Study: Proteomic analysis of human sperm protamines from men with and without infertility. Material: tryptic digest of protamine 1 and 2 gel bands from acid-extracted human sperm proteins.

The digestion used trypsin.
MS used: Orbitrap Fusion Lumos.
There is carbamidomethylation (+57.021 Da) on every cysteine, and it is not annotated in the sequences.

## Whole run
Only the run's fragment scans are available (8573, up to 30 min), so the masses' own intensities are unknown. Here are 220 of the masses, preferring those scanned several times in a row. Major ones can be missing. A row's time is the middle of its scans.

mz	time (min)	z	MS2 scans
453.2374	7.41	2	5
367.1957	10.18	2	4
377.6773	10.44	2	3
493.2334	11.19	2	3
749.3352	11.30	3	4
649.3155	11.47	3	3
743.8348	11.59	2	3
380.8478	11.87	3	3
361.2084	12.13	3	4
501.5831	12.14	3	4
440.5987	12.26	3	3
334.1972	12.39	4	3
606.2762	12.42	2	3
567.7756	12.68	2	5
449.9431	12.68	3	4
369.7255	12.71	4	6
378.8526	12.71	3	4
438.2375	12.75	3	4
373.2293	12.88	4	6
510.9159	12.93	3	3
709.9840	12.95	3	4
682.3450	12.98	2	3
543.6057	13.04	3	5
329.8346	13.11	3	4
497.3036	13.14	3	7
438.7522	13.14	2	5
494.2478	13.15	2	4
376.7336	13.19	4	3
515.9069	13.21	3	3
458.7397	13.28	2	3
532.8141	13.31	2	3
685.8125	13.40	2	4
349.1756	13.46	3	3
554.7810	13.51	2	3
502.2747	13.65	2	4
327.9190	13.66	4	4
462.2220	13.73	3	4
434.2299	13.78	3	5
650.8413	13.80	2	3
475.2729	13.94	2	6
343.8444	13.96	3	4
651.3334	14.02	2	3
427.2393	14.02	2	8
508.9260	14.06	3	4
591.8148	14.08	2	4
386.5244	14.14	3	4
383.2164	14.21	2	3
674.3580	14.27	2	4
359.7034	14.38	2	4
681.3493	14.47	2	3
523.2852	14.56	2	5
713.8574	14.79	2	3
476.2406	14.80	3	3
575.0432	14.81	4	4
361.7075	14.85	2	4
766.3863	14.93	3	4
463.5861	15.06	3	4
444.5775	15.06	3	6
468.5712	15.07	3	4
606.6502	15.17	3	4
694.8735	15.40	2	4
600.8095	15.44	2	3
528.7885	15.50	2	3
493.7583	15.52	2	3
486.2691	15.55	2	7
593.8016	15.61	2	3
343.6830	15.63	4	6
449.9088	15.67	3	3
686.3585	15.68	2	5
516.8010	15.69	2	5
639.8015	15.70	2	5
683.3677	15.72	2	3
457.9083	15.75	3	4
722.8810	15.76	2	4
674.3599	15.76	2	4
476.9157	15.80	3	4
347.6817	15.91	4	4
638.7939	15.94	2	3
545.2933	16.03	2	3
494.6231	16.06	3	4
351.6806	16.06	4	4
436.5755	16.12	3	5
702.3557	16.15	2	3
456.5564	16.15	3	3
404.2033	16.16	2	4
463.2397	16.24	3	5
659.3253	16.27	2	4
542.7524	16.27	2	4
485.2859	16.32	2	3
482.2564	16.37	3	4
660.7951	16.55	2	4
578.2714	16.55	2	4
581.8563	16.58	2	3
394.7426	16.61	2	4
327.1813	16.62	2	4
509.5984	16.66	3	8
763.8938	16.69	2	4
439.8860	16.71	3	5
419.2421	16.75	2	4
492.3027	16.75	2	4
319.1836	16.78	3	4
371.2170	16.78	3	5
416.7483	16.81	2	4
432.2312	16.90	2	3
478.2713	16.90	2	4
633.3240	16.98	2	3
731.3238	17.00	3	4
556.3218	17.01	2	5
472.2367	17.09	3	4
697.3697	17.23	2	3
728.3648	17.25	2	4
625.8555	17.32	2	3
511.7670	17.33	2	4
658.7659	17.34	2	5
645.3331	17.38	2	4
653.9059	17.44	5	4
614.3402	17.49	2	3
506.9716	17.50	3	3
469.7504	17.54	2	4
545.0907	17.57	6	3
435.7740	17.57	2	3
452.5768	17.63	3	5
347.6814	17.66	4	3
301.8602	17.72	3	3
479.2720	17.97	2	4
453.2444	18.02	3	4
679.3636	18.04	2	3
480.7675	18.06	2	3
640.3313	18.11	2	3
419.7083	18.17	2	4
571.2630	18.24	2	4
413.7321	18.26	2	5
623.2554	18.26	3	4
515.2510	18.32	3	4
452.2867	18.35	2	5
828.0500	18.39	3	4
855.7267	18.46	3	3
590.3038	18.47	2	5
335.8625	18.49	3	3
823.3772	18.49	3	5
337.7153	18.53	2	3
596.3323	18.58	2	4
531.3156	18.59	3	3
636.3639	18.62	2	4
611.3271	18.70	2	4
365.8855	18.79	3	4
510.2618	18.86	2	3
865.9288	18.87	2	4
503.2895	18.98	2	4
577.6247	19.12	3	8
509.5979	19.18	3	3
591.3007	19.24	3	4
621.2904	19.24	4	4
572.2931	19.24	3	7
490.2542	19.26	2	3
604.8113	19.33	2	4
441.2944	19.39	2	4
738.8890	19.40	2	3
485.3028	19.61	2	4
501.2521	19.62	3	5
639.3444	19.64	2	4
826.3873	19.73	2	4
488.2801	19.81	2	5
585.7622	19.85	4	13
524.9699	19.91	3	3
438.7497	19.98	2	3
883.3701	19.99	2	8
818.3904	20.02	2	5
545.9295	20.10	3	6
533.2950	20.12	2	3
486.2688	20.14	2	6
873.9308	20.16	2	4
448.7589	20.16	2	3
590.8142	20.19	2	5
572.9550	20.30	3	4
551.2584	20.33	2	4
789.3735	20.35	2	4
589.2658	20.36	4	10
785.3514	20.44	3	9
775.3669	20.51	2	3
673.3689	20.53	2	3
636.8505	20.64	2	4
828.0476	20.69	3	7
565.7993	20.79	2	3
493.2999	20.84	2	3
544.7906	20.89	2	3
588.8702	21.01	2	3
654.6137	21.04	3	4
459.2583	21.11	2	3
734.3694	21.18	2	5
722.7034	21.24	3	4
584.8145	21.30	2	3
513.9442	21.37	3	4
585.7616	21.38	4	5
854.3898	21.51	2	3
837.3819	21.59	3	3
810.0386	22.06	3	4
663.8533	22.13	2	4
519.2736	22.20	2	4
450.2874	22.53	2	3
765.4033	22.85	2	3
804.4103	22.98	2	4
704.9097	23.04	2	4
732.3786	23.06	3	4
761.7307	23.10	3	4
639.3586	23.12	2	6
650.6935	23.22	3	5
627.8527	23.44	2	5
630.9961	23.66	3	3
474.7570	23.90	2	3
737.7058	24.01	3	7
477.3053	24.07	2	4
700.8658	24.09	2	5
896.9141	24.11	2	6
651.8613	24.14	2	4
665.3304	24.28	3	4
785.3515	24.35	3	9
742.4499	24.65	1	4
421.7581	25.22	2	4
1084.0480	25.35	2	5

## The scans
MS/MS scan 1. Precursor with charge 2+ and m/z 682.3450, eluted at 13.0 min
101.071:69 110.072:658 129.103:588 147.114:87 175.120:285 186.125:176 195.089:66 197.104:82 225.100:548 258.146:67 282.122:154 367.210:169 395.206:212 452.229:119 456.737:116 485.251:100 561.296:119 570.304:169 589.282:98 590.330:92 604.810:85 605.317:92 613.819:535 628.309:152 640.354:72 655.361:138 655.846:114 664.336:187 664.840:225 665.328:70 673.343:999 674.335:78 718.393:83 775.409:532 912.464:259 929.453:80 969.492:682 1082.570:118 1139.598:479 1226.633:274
Peaks accounted for: y1 (175.120); y6 (590.330); y7 (718.393); y8 (775.409); y9 (912.464); y9^2 (456.737); y10 (969.492); y10^2 (485.251); y11 (1082.570); y12 (1139.598); y12^2 (570.304); y13 (1226.633); y13^2 (613.819); b2 (225.100); b3 (282.122); b4 (395.206); b5 (452.229); b6 (589.282); y12-18^2 (561.296); y13-18^2 (604.810); a2 (197.104); a4 (367.210); precursor-18^2 (673.343); internal GH (195.089); internal SGI (258.146); imm Q (101.071); imm H (110.072)
Candidate sequences:
1. HSGIGHGQASSAVR (prob. 99%)

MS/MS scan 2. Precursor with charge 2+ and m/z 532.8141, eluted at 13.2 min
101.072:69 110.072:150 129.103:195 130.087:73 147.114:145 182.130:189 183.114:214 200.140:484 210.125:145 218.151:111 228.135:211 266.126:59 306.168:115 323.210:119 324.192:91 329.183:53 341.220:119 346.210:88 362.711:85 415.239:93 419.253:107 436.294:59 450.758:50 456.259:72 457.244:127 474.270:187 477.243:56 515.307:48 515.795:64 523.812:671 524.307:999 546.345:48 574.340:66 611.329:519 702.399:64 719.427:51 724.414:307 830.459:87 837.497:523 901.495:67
Peaks accounted for: y1 (147.114); y2 (218.151); y3 (346.210); y4 (474.270); y5 (611.329); y5^2 (306.168); y6 (724.414); y6^2 (362.711); y7 (837.497); y7^2 (419.253); b2 (228.135); b3 (341.220); b6 (719.427); y1-18 (129.103); y1-17 (130.087); y3-17 (329.183); y4-18 (456.259); y4-17 (457.244); b2-18 (210.125); b3-18 (323.210); b3-17 (324.192); b4-18 (436.294); b5-17 (574.340); b6-17 (702.399); b7-17 (830.459); b7-18^2 (415.239); b8-17 (901.495); b8-18^2 (450.758); a1 (101.072); a2 (200.140); precursor-18^2 (523.812); precursor-17^2 (524.307); internal HQ (266.126); imm H (110.072)
Candidate sequences:
1. QVLLHQQAK (prob. 99%)

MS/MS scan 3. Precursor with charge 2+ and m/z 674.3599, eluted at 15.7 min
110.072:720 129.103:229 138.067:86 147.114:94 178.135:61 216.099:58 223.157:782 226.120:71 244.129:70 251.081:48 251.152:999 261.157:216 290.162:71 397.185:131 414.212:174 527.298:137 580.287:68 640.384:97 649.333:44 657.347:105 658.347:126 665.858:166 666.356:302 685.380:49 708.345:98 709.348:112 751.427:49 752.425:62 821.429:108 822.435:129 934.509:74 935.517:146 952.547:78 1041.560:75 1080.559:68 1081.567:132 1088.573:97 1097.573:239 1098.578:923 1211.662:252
Peaks accounted for: y1 (147.114); y2 (261.157); y3 (414.212); y4 (527.298); y5 (640.384); y10 (1097.573); b2 (251.152); b6 (580.287); b7 (708.345); b8 (821.429); b9 (934.509); y1-18 (129.103); y2-17 (244.129); y3-17 (397.185); y10-17 (1080.559); b3-18 (290.162); a2 (223.157); precursor-17^2 (665.858); internal SQ (216.099); imm H (110.072)
Candidate sequences:
1. HLGGSQQLLH(ox)NK (prob. 90%)

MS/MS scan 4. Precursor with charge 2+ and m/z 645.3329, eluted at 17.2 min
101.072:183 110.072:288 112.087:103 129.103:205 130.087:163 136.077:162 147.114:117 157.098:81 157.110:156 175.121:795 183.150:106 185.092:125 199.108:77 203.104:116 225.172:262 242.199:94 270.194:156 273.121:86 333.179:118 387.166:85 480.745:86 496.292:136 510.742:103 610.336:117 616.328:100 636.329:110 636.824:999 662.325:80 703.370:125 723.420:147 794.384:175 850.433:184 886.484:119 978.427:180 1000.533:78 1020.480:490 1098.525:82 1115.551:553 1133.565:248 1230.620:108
Peaks accounted for: y1 (175.121); y6 (794.384); y8 (1020.480); y8^2 (510.742); y9 (1133.565); b2 (270.194); b4 (496.292); b5 (610.336); b6 (723.420); b7 (886.484); b8 (1000.533); b9 (1115.551); y1-18 (157.110); y2-17 (273.121); y3-17 (387.166); y5-18 (662.325); b9-17 (1098.525); a2 (242.199); precursor-18^2 (636.329); precursor-17^2 (636.824); imm R-17 (112.087); imm Y (136.077)
Candidate sequences:
1. RLPENLYNDR (prob. 99%)

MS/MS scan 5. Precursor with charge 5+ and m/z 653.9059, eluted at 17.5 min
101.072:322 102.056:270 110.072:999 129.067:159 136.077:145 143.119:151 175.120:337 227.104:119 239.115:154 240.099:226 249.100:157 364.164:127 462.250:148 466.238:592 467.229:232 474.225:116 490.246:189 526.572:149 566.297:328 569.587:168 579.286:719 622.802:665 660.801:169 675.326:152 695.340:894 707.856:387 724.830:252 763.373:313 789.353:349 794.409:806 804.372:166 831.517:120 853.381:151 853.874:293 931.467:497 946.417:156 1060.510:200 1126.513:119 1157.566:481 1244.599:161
Peaks accounted for: y1 (175.120); y3 (467.229); y4 (566.297); y5 (695.340); y6 (794.409); y7 (931.467); y7^2 (466.238); y8 (1060.510); y9 (1157.566); y9^2 (579.286); y10 (1244.599); y10^2 (622.802); y12^2 (707.856); y13-17^2 (763.373); b2-18 (239.115); b2-17 (240.099); b4-17 (490.246); b6-17 (675.326); b7-17 (804.372); b10-17 (1126.513); b12-17^2 (660.801); b13-17^2 (724.830); b14-17^2 (789.353); b15-18^2 (853.381); b15-17^2 (853.874); b17-17^2 (946.417); a1 (101.072); internal PE (227.104); internal PEH (364.164); imm E (102.056); imm H (110.072); imm Y (136.077)
Candidate sequences:
1. QQLHGQEQGHHGQEEQGLSPEHVEVYER (prob. 90%)

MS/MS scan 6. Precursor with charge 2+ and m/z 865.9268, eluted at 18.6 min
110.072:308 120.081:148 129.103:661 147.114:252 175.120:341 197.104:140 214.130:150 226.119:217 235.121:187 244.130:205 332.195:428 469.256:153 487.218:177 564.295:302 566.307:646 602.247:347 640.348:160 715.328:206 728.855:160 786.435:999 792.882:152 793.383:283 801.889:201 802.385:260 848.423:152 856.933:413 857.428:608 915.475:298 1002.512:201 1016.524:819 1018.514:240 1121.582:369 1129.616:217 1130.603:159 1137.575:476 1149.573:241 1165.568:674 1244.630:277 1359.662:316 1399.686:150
Peaks accounted for: y1 (175.120); y7 (786.435); y8 (915.475); y9 (1016.524); y10 (1129.616); y11 (1244.630); y12 (1359.662); y14^2 (801.889); b5 (487.218); b6 (602.247); b7 (715.328); y14-18^2 (792.882); y14-17^2 (793.383); precursor-18^2 (856.933); y14^2 iso1 (802.385); precursor-18^2 iso1 (857.428)
Candidate sequences:
1. AGDKDDITEPAVCALR (prob. 90%)

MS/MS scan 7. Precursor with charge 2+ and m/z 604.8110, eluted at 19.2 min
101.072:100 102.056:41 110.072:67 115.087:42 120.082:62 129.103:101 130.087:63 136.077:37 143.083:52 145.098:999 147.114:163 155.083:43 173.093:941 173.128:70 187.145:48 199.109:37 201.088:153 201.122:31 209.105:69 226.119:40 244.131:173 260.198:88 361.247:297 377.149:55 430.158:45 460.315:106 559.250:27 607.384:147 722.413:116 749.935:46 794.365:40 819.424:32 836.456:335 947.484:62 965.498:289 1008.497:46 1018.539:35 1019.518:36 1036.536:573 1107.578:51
Peaks accounted for: y1 (147.114); y2 (260.198); y3 (361.247); y4 (460.315); y5 (607.384); y6 (722.413); y7 (836.456); y8 (965.498); y9 (1036.536); y10 (1107.578); b2 (173.093); b3 (244.131); y1-18 (129.103); y1-17 (130.087); y7-17 (819.424); y8-18 (947.484); y9-17 (1019.518); b2-18 (155.083); b3-18 (226.119); a2 (145.098); internal AA-28 (115.087); internal AA (143.083); internal VT-28 (173.128); internal AE (201.088); internal VT (201.122); internal NDF (377.149); internal AEND (430.158); imm E (102.056); imm F (120.082)
Candidate sequences:
1. TAAENDFVTLK (prob. 99%)

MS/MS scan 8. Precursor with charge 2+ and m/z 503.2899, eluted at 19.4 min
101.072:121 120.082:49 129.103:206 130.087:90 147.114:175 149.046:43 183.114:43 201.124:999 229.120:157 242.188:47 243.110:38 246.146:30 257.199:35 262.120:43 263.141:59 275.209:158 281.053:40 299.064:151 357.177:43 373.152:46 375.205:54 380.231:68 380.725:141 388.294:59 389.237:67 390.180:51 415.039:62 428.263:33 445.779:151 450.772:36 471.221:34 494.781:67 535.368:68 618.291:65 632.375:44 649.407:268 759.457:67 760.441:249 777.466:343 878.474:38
Peaks accounted for: y1 (147.114); y2 (275.209); y3 (388.294); y4 (535.368); y5 (649.407); y6 (777.466); y6^2 (389.237); y7^2 (445.779); b2 (229.120); b3 (357.177); b4 (471.221); b5 (618.291); y1-18 (129.103); y1-17 (130.087); y2-18 (257.199); y5-17 (632.375); y6-17 (760.441); y6-17^2 (380.725); a2 (201.124); precursor-17^2 (494.781); internal LK (242.188); internal QN (243.110); internal NF (262.120); internal NFL (375.205); internal QNF (390.180); imm Q (101.072); imm F (120.082)
Candidate sequences:
1. DLQNFLKK (prob. 99%)

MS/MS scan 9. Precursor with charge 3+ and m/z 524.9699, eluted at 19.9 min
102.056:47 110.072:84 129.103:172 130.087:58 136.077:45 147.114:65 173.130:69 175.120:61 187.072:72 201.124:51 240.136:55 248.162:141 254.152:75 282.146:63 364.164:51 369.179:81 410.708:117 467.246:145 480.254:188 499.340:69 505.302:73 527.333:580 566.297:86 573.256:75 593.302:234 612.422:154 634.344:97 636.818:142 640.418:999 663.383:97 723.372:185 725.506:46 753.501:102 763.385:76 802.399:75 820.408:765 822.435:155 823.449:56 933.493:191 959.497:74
Peaks accounted for: y1 (147.114); y2 (248.162); y4 (505.302); y5 (634.344); y6 (763.385); y7 (820.408); y7^2 (410.708); y8 (933.493); y8^2 (467.246); b5 (527.333); b6 (640.418); b7 (753.501); b12^2 (663.383); y1-18 (129.103); y1-17 (130.087); y7-18 (802.399); a5 (499.340); a6 (612.422); a7 (725.506); internal GE (187.072); imm E (102.056)
Candidate sequences:
1. RLVSALIGEEKETK (prob. 99%)

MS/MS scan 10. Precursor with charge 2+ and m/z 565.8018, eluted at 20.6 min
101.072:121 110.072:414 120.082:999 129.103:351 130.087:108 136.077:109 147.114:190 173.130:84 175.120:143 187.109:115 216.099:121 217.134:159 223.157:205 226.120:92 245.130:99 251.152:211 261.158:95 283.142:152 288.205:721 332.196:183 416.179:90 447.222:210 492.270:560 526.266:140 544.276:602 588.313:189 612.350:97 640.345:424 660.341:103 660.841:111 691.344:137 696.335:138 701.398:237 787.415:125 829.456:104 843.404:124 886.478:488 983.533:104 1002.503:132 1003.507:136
Peaks accounted for: y1 (175.120); y2 (288.205); y5 (588.313); y6 (701.398); y7 (829.456); y8 (886.478); y9 (983.533); y9^2 (492.270); b2 (245.130); b8 (843.404); b5-17 (526.266); a2 (217.134); internal PGQ (283.142); imm Q (101.072); imm F (120.082)
Candidate sequences:
1. FPGQLNADLR (prob. 99%)

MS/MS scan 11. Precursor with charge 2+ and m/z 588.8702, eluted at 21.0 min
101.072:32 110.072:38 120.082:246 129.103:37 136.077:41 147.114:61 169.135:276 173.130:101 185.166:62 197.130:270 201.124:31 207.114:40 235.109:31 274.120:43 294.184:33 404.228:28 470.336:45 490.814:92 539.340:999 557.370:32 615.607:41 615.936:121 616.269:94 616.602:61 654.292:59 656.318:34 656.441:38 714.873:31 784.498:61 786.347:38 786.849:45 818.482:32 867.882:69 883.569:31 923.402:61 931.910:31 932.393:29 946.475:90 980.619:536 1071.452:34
Peaks accounted for: y1 (147.114); y4 (470.336); y5 (557.370); y6 (656.441); y7 (784.498); y8 (883.569); y9 (980.619); y9^2 (490.814); y10^2 (539.340); b2 (197.130); b3 (294.184); y1-18 (129.103); a2 (169.135); imm Q (101.072)
Candidate sequences:
1. VPPVQVSPLIK (prob. 99%)

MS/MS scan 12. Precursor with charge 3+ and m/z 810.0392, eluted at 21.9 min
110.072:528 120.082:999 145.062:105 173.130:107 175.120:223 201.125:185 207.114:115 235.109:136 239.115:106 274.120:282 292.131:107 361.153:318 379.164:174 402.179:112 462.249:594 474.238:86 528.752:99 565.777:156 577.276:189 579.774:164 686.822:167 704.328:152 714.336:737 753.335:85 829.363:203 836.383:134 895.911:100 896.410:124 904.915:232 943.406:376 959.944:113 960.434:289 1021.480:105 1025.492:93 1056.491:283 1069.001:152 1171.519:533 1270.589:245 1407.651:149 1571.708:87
Peaks accounted for: y1 (175.120); y3 (462.249); y4 (577.276); y5 (714.336); y6 (829.363); y7 (943.406); y8 (1056.491); y8^2 (528.752); y9 (1171.519); y10 (1270.589); y11 (1407.651); y11^2 (704.328); y13^2 (836.383); y14^2 (904.915); y16^2 (1025.492); y17^2 (1069.001); b2 (145.062); b3 (292.131); b4 (379.164); b9 (1021.480); b10^2 (579.774); b12^2 (686.822); y14-18^2 (895.911); y14-17^2 (896.410); y15-18^2 (959.944); y15-17^2 (960.434); b3-18 (274.120); b4-18 (361.153); b5-18 (474.238); internal SI-28 (173.130); internal SI (201.125); internal SF-28 (207.114); internal SF (235.109); internal HT (239.115); internal HTY (402.179); imm H (110.072); imm F (120.082)
Candidate sequences:
1. GSFSIQHTYHVDINDHDWTR (prob. 99%)

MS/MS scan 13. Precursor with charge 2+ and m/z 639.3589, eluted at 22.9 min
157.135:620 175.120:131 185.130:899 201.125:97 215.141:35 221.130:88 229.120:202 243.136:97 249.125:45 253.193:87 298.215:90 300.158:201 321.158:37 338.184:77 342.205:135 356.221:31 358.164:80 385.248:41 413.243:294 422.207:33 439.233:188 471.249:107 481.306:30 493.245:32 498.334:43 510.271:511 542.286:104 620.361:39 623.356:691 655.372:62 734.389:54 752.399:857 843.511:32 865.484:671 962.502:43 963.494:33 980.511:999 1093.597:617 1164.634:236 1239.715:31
Peaks accounted for: y1 (175.120); y2 (338.184); y3 (439.233); y4 (510.271); y5 (623.356); y6 (752.399); y7 (865.484); y8 (980.511); y9 (1093.597); y10 (1164.634); b2 (185.130); b3 (298.215); b4 (413.243); b6 (655.372); y2-17 (321.158); y3-17 (422.207); y4-17 (493.245); y6-18 (734.389); y8-18 (962.502); y8-17 (963.494); a2 (157.135); a4 (385.248); internal LD-28 (201.125); internal IE-28 (215.141); internal LD (229.120); internal IE (243.136); internal ALD (300.158); internal LDI (342.205); internal IEI (356.221); internal DIE (358.164); internal LDIE (471.249)
Candidate sequences:
1. LALDIEIATYR (prob. 50%)
2. LALDLEIATYR (prob. 50%)

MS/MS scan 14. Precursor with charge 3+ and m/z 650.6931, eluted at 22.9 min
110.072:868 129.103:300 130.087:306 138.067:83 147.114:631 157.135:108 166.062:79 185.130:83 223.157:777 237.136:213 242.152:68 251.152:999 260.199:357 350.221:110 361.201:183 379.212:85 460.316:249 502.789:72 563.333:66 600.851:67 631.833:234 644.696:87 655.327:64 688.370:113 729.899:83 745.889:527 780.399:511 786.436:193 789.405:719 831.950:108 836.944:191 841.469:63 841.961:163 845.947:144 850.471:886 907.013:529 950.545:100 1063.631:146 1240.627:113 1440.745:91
Peaks accounted for: y1 (147.114); y2 (260.199); y4 (460.316); y13^2 (729.899); y14^2 (786.436); y15^2 (850.471); y16^2 (907.013); b2 (251.152); b3 (379.212); b5 (563.333); b9^2 (502.789); b11^2 (631.833); b12^2 (688.370); b13^2 (745.889); b14^2 (789.405); b15^2 (845.947); y1-18 (129.103); y1-17 (130.087); y15-18^2 (841.469); y15-17^2 (841.961); b3-18 (361.201); b14-18^2 (780.399); b15-18^2 (836.944); a2 (223.157); precursor-18^3 (644.696); internal LA-28 (157.135); internal LA (185.130); internal LQ (242.152); imm H (110.072)
Candidate sequences:
1. HLQLAIRGDEELDSLIK (prob. 99%)

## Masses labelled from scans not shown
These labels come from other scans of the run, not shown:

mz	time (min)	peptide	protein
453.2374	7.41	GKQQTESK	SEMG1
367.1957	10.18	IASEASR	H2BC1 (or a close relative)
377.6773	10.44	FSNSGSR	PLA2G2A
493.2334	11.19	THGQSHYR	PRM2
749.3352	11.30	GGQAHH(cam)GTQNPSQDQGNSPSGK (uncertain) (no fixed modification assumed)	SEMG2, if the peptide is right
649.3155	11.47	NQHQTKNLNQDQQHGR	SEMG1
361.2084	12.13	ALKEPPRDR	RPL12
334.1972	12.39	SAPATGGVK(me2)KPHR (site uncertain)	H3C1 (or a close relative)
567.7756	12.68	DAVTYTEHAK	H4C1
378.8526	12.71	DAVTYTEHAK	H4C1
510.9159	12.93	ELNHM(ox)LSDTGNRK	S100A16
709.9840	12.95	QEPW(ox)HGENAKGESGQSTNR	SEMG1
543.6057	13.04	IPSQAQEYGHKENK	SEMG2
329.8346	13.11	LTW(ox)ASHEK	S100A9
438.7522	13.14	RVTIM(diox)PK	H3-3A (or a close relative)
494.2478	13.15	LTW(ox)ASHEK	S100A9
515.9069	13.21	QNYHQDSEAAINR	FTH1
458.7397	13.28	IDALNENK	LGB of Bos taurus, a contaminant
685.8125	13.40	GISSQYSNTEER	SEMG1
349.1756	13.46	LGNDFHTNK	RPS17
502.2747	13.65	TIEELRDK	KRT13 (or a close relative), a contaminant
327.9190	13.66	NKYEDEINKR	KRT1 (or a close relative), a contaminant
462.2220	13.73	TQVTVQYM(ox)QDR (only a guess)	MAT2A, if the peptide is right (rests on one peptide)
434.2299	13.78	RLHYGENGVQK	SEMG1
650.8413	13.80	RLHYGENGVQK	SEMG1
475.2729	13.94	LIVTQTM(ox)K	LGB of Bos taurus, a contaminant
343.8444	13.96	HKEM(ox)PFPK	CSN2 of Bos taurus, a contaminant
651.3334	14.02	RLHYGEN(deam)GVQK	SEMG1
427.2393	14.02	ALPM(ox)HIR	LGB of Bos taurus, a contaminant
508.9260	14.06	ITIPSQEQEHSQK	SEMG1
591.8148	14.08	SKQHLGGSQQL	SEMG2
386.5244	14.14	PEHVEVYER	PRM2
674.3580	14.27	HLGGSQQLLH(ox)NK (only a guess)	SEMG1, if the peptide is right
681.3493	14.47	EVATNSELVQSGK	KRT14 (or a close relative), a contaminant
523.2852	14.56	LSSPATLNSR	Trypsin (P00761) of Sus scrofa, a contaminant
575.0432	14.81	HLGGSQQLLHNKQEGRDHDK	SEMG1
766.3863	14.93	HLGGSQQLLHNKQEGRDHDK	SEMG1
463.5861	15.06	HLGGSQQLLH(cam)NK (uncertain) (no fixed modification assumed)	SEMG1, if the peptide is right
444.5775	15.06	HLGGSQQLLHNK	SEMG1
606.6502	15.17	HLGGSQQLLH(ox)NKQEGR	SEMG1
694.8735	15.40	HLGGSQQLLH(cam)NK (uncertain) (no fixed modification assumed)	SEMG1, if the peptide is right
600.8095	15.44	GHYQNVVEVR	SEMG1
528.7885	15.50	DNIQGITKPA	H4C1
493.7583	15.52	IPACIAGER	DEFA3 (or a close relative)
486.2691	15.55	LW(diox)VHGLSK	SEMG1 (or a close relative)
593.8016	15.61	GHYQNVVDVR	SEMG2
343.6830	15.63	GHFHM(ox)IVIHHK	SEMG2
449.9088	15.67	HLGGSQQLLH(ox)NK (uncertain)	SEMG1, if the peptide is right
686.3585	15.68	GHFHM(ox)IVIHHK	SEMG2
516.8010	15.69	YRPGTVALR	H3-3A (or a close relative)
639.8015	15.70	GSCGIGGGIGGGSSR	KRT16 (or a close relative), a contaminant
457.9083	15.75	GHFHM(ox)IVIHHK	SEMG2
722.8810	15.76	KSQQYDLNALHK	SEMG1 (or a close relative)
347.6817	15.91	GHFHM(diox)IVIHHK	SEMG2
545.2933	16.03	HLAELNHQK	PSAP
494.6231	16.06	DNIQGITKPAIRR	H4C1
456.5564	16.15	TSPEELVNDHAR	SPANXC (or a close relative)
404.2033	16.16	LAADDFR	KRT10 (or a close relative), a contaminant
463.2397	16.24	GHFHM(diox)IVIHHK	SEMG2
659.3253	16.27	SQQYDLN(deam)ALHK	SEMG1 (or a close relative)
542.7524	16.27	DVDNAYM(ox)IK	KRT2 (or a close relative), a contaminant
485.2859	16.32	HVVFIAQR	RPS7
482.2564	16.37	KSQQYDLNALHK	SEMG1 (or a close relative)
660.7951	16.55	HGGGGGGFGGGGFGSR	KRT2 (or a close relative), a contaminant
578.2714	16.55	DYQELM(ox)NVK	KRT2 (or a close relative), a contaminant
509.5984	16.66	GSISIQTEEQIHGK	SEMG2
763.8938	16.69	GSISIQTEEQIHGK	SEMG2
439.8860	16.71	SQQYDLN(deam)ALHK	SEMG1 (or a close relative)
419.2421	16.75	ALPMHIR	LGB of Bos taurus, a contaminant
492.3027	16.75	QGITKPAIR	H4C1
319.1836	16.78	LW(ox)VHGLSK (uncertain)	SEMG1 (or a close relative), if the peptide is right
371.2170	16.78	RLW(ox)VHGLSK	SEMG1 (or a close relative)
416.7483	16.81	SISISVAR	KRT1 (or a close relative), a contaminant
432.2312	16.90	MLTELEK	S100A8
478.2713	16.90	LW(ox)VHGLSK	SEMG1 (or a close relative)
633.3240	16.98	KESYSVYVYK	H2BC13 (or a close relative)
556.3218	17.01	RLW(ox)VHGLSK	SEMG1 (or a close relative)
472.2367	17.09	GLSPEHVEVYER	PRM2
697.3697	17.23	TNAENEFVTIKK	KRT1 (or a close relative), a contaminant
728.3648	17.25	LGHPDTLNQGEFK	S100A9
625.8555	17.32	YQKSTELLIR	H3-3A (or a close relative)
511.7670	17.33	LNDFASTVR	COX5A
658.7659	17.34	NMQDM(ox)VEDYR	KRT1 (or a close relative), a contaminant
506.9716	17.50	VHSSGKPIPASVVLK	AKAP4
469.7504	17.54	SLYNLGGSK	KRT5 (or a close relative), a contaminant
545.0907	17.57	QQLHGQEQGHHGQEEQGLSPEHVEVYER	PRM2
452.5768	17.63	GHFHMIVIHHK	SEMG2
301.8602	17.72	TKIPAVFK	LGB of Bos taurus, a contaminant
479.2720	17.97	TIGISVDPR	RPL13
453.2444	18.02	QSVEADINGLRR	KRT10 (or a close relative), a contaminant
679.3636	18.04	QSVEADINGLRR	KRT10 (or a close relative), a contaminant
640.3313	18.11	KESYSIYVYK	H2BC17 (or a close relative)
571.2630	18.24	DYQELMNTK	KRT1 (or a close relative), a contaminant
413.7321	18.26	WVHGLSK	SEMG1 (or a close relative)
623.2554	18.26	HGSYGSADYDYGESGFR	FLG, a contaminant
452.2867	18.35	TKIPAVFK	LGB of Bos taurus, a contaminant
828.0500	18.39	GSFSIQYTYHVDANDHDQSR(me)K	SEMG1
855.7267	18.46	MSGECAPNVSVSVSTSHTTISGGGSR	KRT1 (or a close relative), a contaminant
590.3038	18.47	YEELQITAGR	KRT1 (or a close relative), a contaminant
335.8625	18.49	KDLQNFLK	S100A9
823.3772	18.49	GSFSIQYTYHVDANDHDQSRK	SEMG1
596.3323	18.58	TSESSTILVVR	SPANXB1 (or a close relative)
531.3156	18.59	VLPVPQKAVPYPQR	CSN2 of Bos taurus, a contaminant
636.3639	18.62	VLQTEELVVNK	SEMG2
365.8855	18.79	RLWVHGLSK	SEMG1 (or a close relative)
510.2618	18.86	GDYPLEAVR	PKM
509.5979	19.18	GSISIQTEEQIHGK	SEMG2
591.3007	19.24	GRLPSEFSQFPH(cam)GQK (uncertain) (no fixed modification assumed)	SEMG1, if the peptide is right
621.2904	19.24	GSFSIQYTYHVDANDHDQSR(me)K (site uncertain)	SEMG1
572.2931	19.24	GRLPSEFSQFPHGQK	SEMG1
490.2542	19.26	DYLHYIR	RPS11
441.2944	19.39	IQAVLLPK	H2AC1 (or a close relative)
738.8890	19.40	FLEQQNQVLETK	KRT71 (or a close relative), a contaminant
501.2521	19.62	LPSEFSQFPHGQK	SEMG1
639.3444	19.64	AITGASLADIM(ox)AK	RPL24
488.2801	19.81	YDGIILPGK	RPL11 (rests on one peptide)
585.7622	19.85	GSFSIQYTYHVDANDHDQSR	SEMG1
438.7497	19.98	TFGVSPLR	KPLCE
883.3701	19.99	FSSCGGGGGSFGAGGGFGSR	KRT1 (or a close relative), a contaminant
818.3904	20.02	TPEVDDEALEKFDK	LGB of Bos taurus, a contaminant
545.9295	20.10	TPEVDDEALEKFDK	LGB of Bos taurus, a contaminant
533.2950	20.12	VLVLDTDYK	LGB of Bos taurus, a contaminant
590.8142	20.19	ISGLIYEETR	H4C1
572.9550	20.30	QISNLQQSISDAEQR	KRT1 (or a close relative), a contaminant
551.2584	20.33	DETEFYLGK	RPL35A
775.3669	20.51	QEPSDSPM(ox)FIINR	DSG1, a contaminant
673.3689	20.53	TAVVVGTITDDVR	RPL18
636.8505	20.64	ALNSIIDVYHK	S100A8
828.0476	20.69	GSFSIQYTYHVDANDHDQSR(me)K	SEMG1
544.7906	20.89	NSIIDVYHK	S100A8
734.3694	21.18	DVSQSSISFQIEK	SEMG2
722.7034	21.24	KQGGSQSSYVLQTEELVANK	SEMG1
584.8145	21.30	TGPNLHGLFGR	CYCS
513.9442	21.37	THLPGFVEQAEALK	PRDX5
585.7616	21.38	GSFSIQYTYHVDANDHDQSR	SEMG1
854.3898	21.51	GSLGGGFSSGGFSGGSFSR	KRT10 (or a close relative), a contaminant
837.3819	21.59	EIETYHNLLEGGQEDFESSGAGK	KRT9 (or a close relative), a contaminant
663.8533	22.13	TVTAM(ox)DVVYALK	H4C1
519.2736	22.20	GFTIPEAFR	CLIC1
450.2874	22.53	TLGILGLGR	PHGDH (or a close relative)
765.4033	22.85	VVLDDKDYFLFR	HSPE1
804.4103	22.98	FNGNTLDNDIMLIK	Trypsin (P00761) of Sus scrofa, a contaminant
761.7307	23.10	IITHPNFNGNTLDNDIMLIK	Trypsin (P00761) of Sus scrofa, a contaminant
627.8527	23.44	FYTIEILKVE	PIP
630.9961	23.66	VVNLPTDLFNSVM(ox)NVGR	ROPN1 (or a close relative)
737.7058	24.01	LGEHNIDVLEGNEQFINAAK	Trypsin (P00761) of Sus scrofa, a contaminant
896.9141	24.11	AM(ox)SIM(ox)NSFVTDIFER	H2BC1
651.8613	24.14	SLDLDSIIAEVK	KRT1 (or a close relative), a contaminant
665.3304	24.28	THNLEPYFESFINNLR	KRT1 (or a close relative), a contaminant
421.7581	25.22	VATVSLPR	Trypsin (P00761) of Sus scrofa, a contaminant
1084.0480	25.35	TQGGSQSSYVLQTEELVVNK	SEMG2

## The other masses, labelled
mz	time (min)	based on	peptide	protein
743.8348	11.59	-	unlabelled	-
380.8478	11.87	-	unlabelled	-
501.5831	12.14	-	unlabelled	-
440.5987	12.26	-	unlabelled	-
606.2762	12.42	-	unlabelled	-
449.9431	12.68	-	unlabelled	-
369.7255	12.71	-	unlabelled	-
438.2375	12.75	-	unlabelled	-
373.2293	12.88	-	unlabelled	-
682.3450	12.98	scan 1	HSGIGHGQASSAVR	FLG, a contaminant
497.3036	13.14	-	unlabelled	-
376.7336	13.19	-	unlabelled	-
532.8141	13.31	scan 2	QVLLHQQAK	LTF
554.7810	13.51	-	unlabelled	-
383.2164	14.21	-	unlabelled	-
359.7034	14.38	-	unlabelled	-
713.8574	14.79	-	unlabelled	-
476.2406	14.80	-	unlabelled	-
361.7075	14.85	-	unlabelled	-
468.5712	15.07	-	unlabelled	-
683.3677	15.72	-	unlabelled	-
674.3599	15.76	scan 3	HLGGSQQLLH(ox)NK	SEMG1
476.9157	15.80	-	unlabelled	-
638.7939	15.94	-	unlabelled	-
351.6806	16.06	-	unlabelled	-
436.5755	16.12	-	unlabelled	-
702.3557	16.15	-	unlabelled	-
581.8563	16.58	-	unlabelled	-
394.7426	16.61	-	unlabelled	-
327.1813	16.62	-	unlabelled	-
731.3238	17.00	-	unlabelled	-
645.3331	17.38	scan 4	RLPENLYNDR	UQCRB
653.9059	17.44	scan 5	QQLHGQEQGHHGQEEQGLSPEHVEVYER	PRM2
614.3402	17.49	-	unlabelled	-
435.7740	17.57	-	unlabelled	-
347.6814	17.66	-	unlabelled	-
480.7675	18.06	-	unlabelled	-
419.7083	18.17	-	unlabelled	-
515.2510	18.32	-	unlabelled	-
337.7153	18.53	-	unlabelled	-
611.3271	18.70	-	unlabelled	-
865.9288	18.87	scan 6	AGDKDDITEPAVCALR	JUP
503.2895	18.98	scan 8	DLQNFLKK	S100A9
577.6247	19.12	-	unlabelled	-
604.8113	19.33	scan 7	TAAENDFVTLK	KRT2 (or a close relative), a contaminant
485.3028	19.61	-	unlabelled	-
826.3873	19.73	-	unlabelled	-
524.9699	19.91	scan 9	RLVSALIGEEKETK	AKAP4
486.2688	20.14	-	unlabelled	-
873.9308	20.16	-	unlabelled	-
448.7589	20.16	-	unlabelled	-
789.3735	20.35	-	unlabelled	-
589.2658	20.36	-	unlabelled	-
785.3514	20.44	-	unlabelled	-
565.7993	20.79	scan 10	FPGQLNADLR	TUBB4B (or a close relative)
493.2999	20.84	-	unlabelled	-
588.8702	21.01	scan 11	VPPVQVSPLIK	ATP5ME
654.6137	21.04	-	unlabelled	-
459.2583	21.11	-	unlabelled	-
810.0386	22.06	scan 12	GSFSIQHTYHVDINDHDWTR	SEMG2
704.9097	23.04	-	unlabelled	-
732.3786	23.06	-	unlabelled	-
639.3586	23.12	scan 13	LALDIEIATYR (I or L uncertain)	KRT1 (or a close relative), a contaminant
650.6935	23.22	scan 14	HLQLAIRGDEELDSLIK	H2AZ1 (or a close relative)
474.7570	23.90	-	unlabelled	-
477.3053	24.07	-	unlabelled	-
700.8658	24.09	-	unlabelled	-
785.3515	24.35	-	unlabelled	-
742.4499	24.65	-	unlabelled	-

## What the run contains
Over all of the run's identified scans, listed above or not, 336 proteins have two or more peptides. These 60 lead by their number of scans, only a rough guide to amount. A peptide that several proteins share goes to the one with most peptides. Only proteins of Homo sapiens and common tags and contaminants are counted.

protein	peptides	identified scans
Semenogelin-1 (SEMG1, P04279)	121	518
Semenogelin-2 (SEMG2, Q02383)	95	386
Keratin, type II cytoskeletal 1 (KRT1, P04264), a common contaminant	54	167
Keratin, type I cytoskeletal 10 (KRT10, P13645), a common contaminant	43	98
Keratin, type II cytoskeletal 2 epidermal (KRT2, P35908), a common contaminant	39	96
Keratin, type I cytoskeletal 9 (KRT9, P35527), a common contaminant	41	87
Beta-lactoglobulin (LGB, P02754, Bos taurus), a common contaminant	28	85
Histone H4 (H4C1, P62805)	28	83
A-kinase anchor protein 4 (AKAP4, Q5JQC9)	42	75
Histone H2B type 1-A (H2BC1, Q96A08)	21	72
Histone H2A type 1-A (H2AC1, Q96QV6)	26	68
Protamine-2 (PRM2, P04554)	17	64
Trypsin (P00761, Sus scrofa), a common contaminant	14	63
Filaggrin (FLG, P20930), a common contaminant	30	56
Heat shock protein beta-1 (HSPB1, P04792)	22	52
Protein S100-A9 (S100A9, P06702)	14	52
Protein S100-A8 (S100A8, P05109)	14	45
Histone H3.3 (H3-3A, P84243)	14	42
Prostatic acid phosphatase (ACP3, P15309)	19	39
Heat shock-related 70 kDa protein 2 (HSPA2, P54652)	21	36
Elongation factor 1-alpha 1 (EEF1A1, P68104) (or a close relative)	17	35
Keratin, type II cytoskeletal 5 (KRT5, P13647), a common contaminant	19	32
Keratin, type I cytoskeletal 16 (KRT16, P08779), a common contaminant	17	30
Alpha-S2-casein (CSN1S2, P02663, Bos taurus), a common contaminant	12	30
Beta-casein (CSN2, P02666, Bos taurus), a common contaminant	10	30
Actin, cytoplasmic 2 (ACTG1, P63261) (or a close relative)	18	28
Cathelicidin antimicrobial peptide (CAMP, P49913)	12	28
Lactotransferrin (LTF, P02788)	15	26
Prolactin-inducible protein (PIP, P12273)	11	26
Histone H1t (H1-6, P22492)	13	24
A-kinase anchor protein 3 (AKAP3, O75969)	16	23
Albumin (ALB, P02769, Bos taurus), a common contaminant	19	22
Histone H1.5 (H1-5, P16401)	9	22
Alpha-S1-casein (CSN1S1, P02662, Bos taurus), a common contaminant	9	22
Desmoplakin (DSP, P15924)	17	21
Keratin, type I cytoskeletal 14 (KRT14, P02533), a common contaminant	15	21
Histone H2A.Z (H2AZ1, P0C0S5) (or a close relative)	3	21
Sperm protein associated with the nucleus on the X chromosome B1 (SPANXB1, Q9NS25)	8	20
Histone H2B type 1-L (H2BC13, Q99880) (or a close relative)	7	20
Keratin, type I cytoskeletal 13 (KRT13, P13646), a common contaminant	11	18
Phospholipid hydroperoxide glutathione peroxidase GPX4 (GPX4, P36969)	10	18
Profilin-1 (PFN1, P07737)	9	18
Keratin, type II cytoskeletal 6A (KRT6A, P02538), a common contaminant	15	17
Junction plakoglobin (JUP, P14923)	14	17
Tubulin beta-4B chain (TUBB4B, P68371)	13	17
Pyruvate kinase PKM (PKM, P14618)	11	17
Cytochrome c (CYCS, P99999)	9	17
Endoplasmin (HSP90B1, P14625)	11	16
Peptidyl-prolyl cis-trans isomerase A (PPIA, P62937)	11	16
Alpha-lactalbumin (LALBA, P00711, Bos taurus), a common contaminant	11	16
Phospholipase A2, membrane associated (PLA2G2A, P14555)	9	16
Protein-glutamine gamma-glutamyltransferase 4 (TGM4, P49221)	9	16
Kappa-casein (CSN3, P02668, Bos taurus), a common contaminant	8	16
Hornerin (HRNR, Q86YZ3), a common contaminant	7	16
10 kDa heat shock protein, mitochondrial (HSPE1, P61604)	9	15
Clusterin (CLU, P10909)	9	15
Cytochrome c oxidase subunit 5B, mitochondrial (COX5B, P10606)	9	15
Keratin, type II cytoskeletal 1b (KRT77, Q7Z794), a common contaminant	12	14
Tubulin alpha-1A chain (TUBA1A, Q71U36) (or a close relative)	11	14
Small ribosomal subunit protein uS13 (RPS18, P62269)	10	14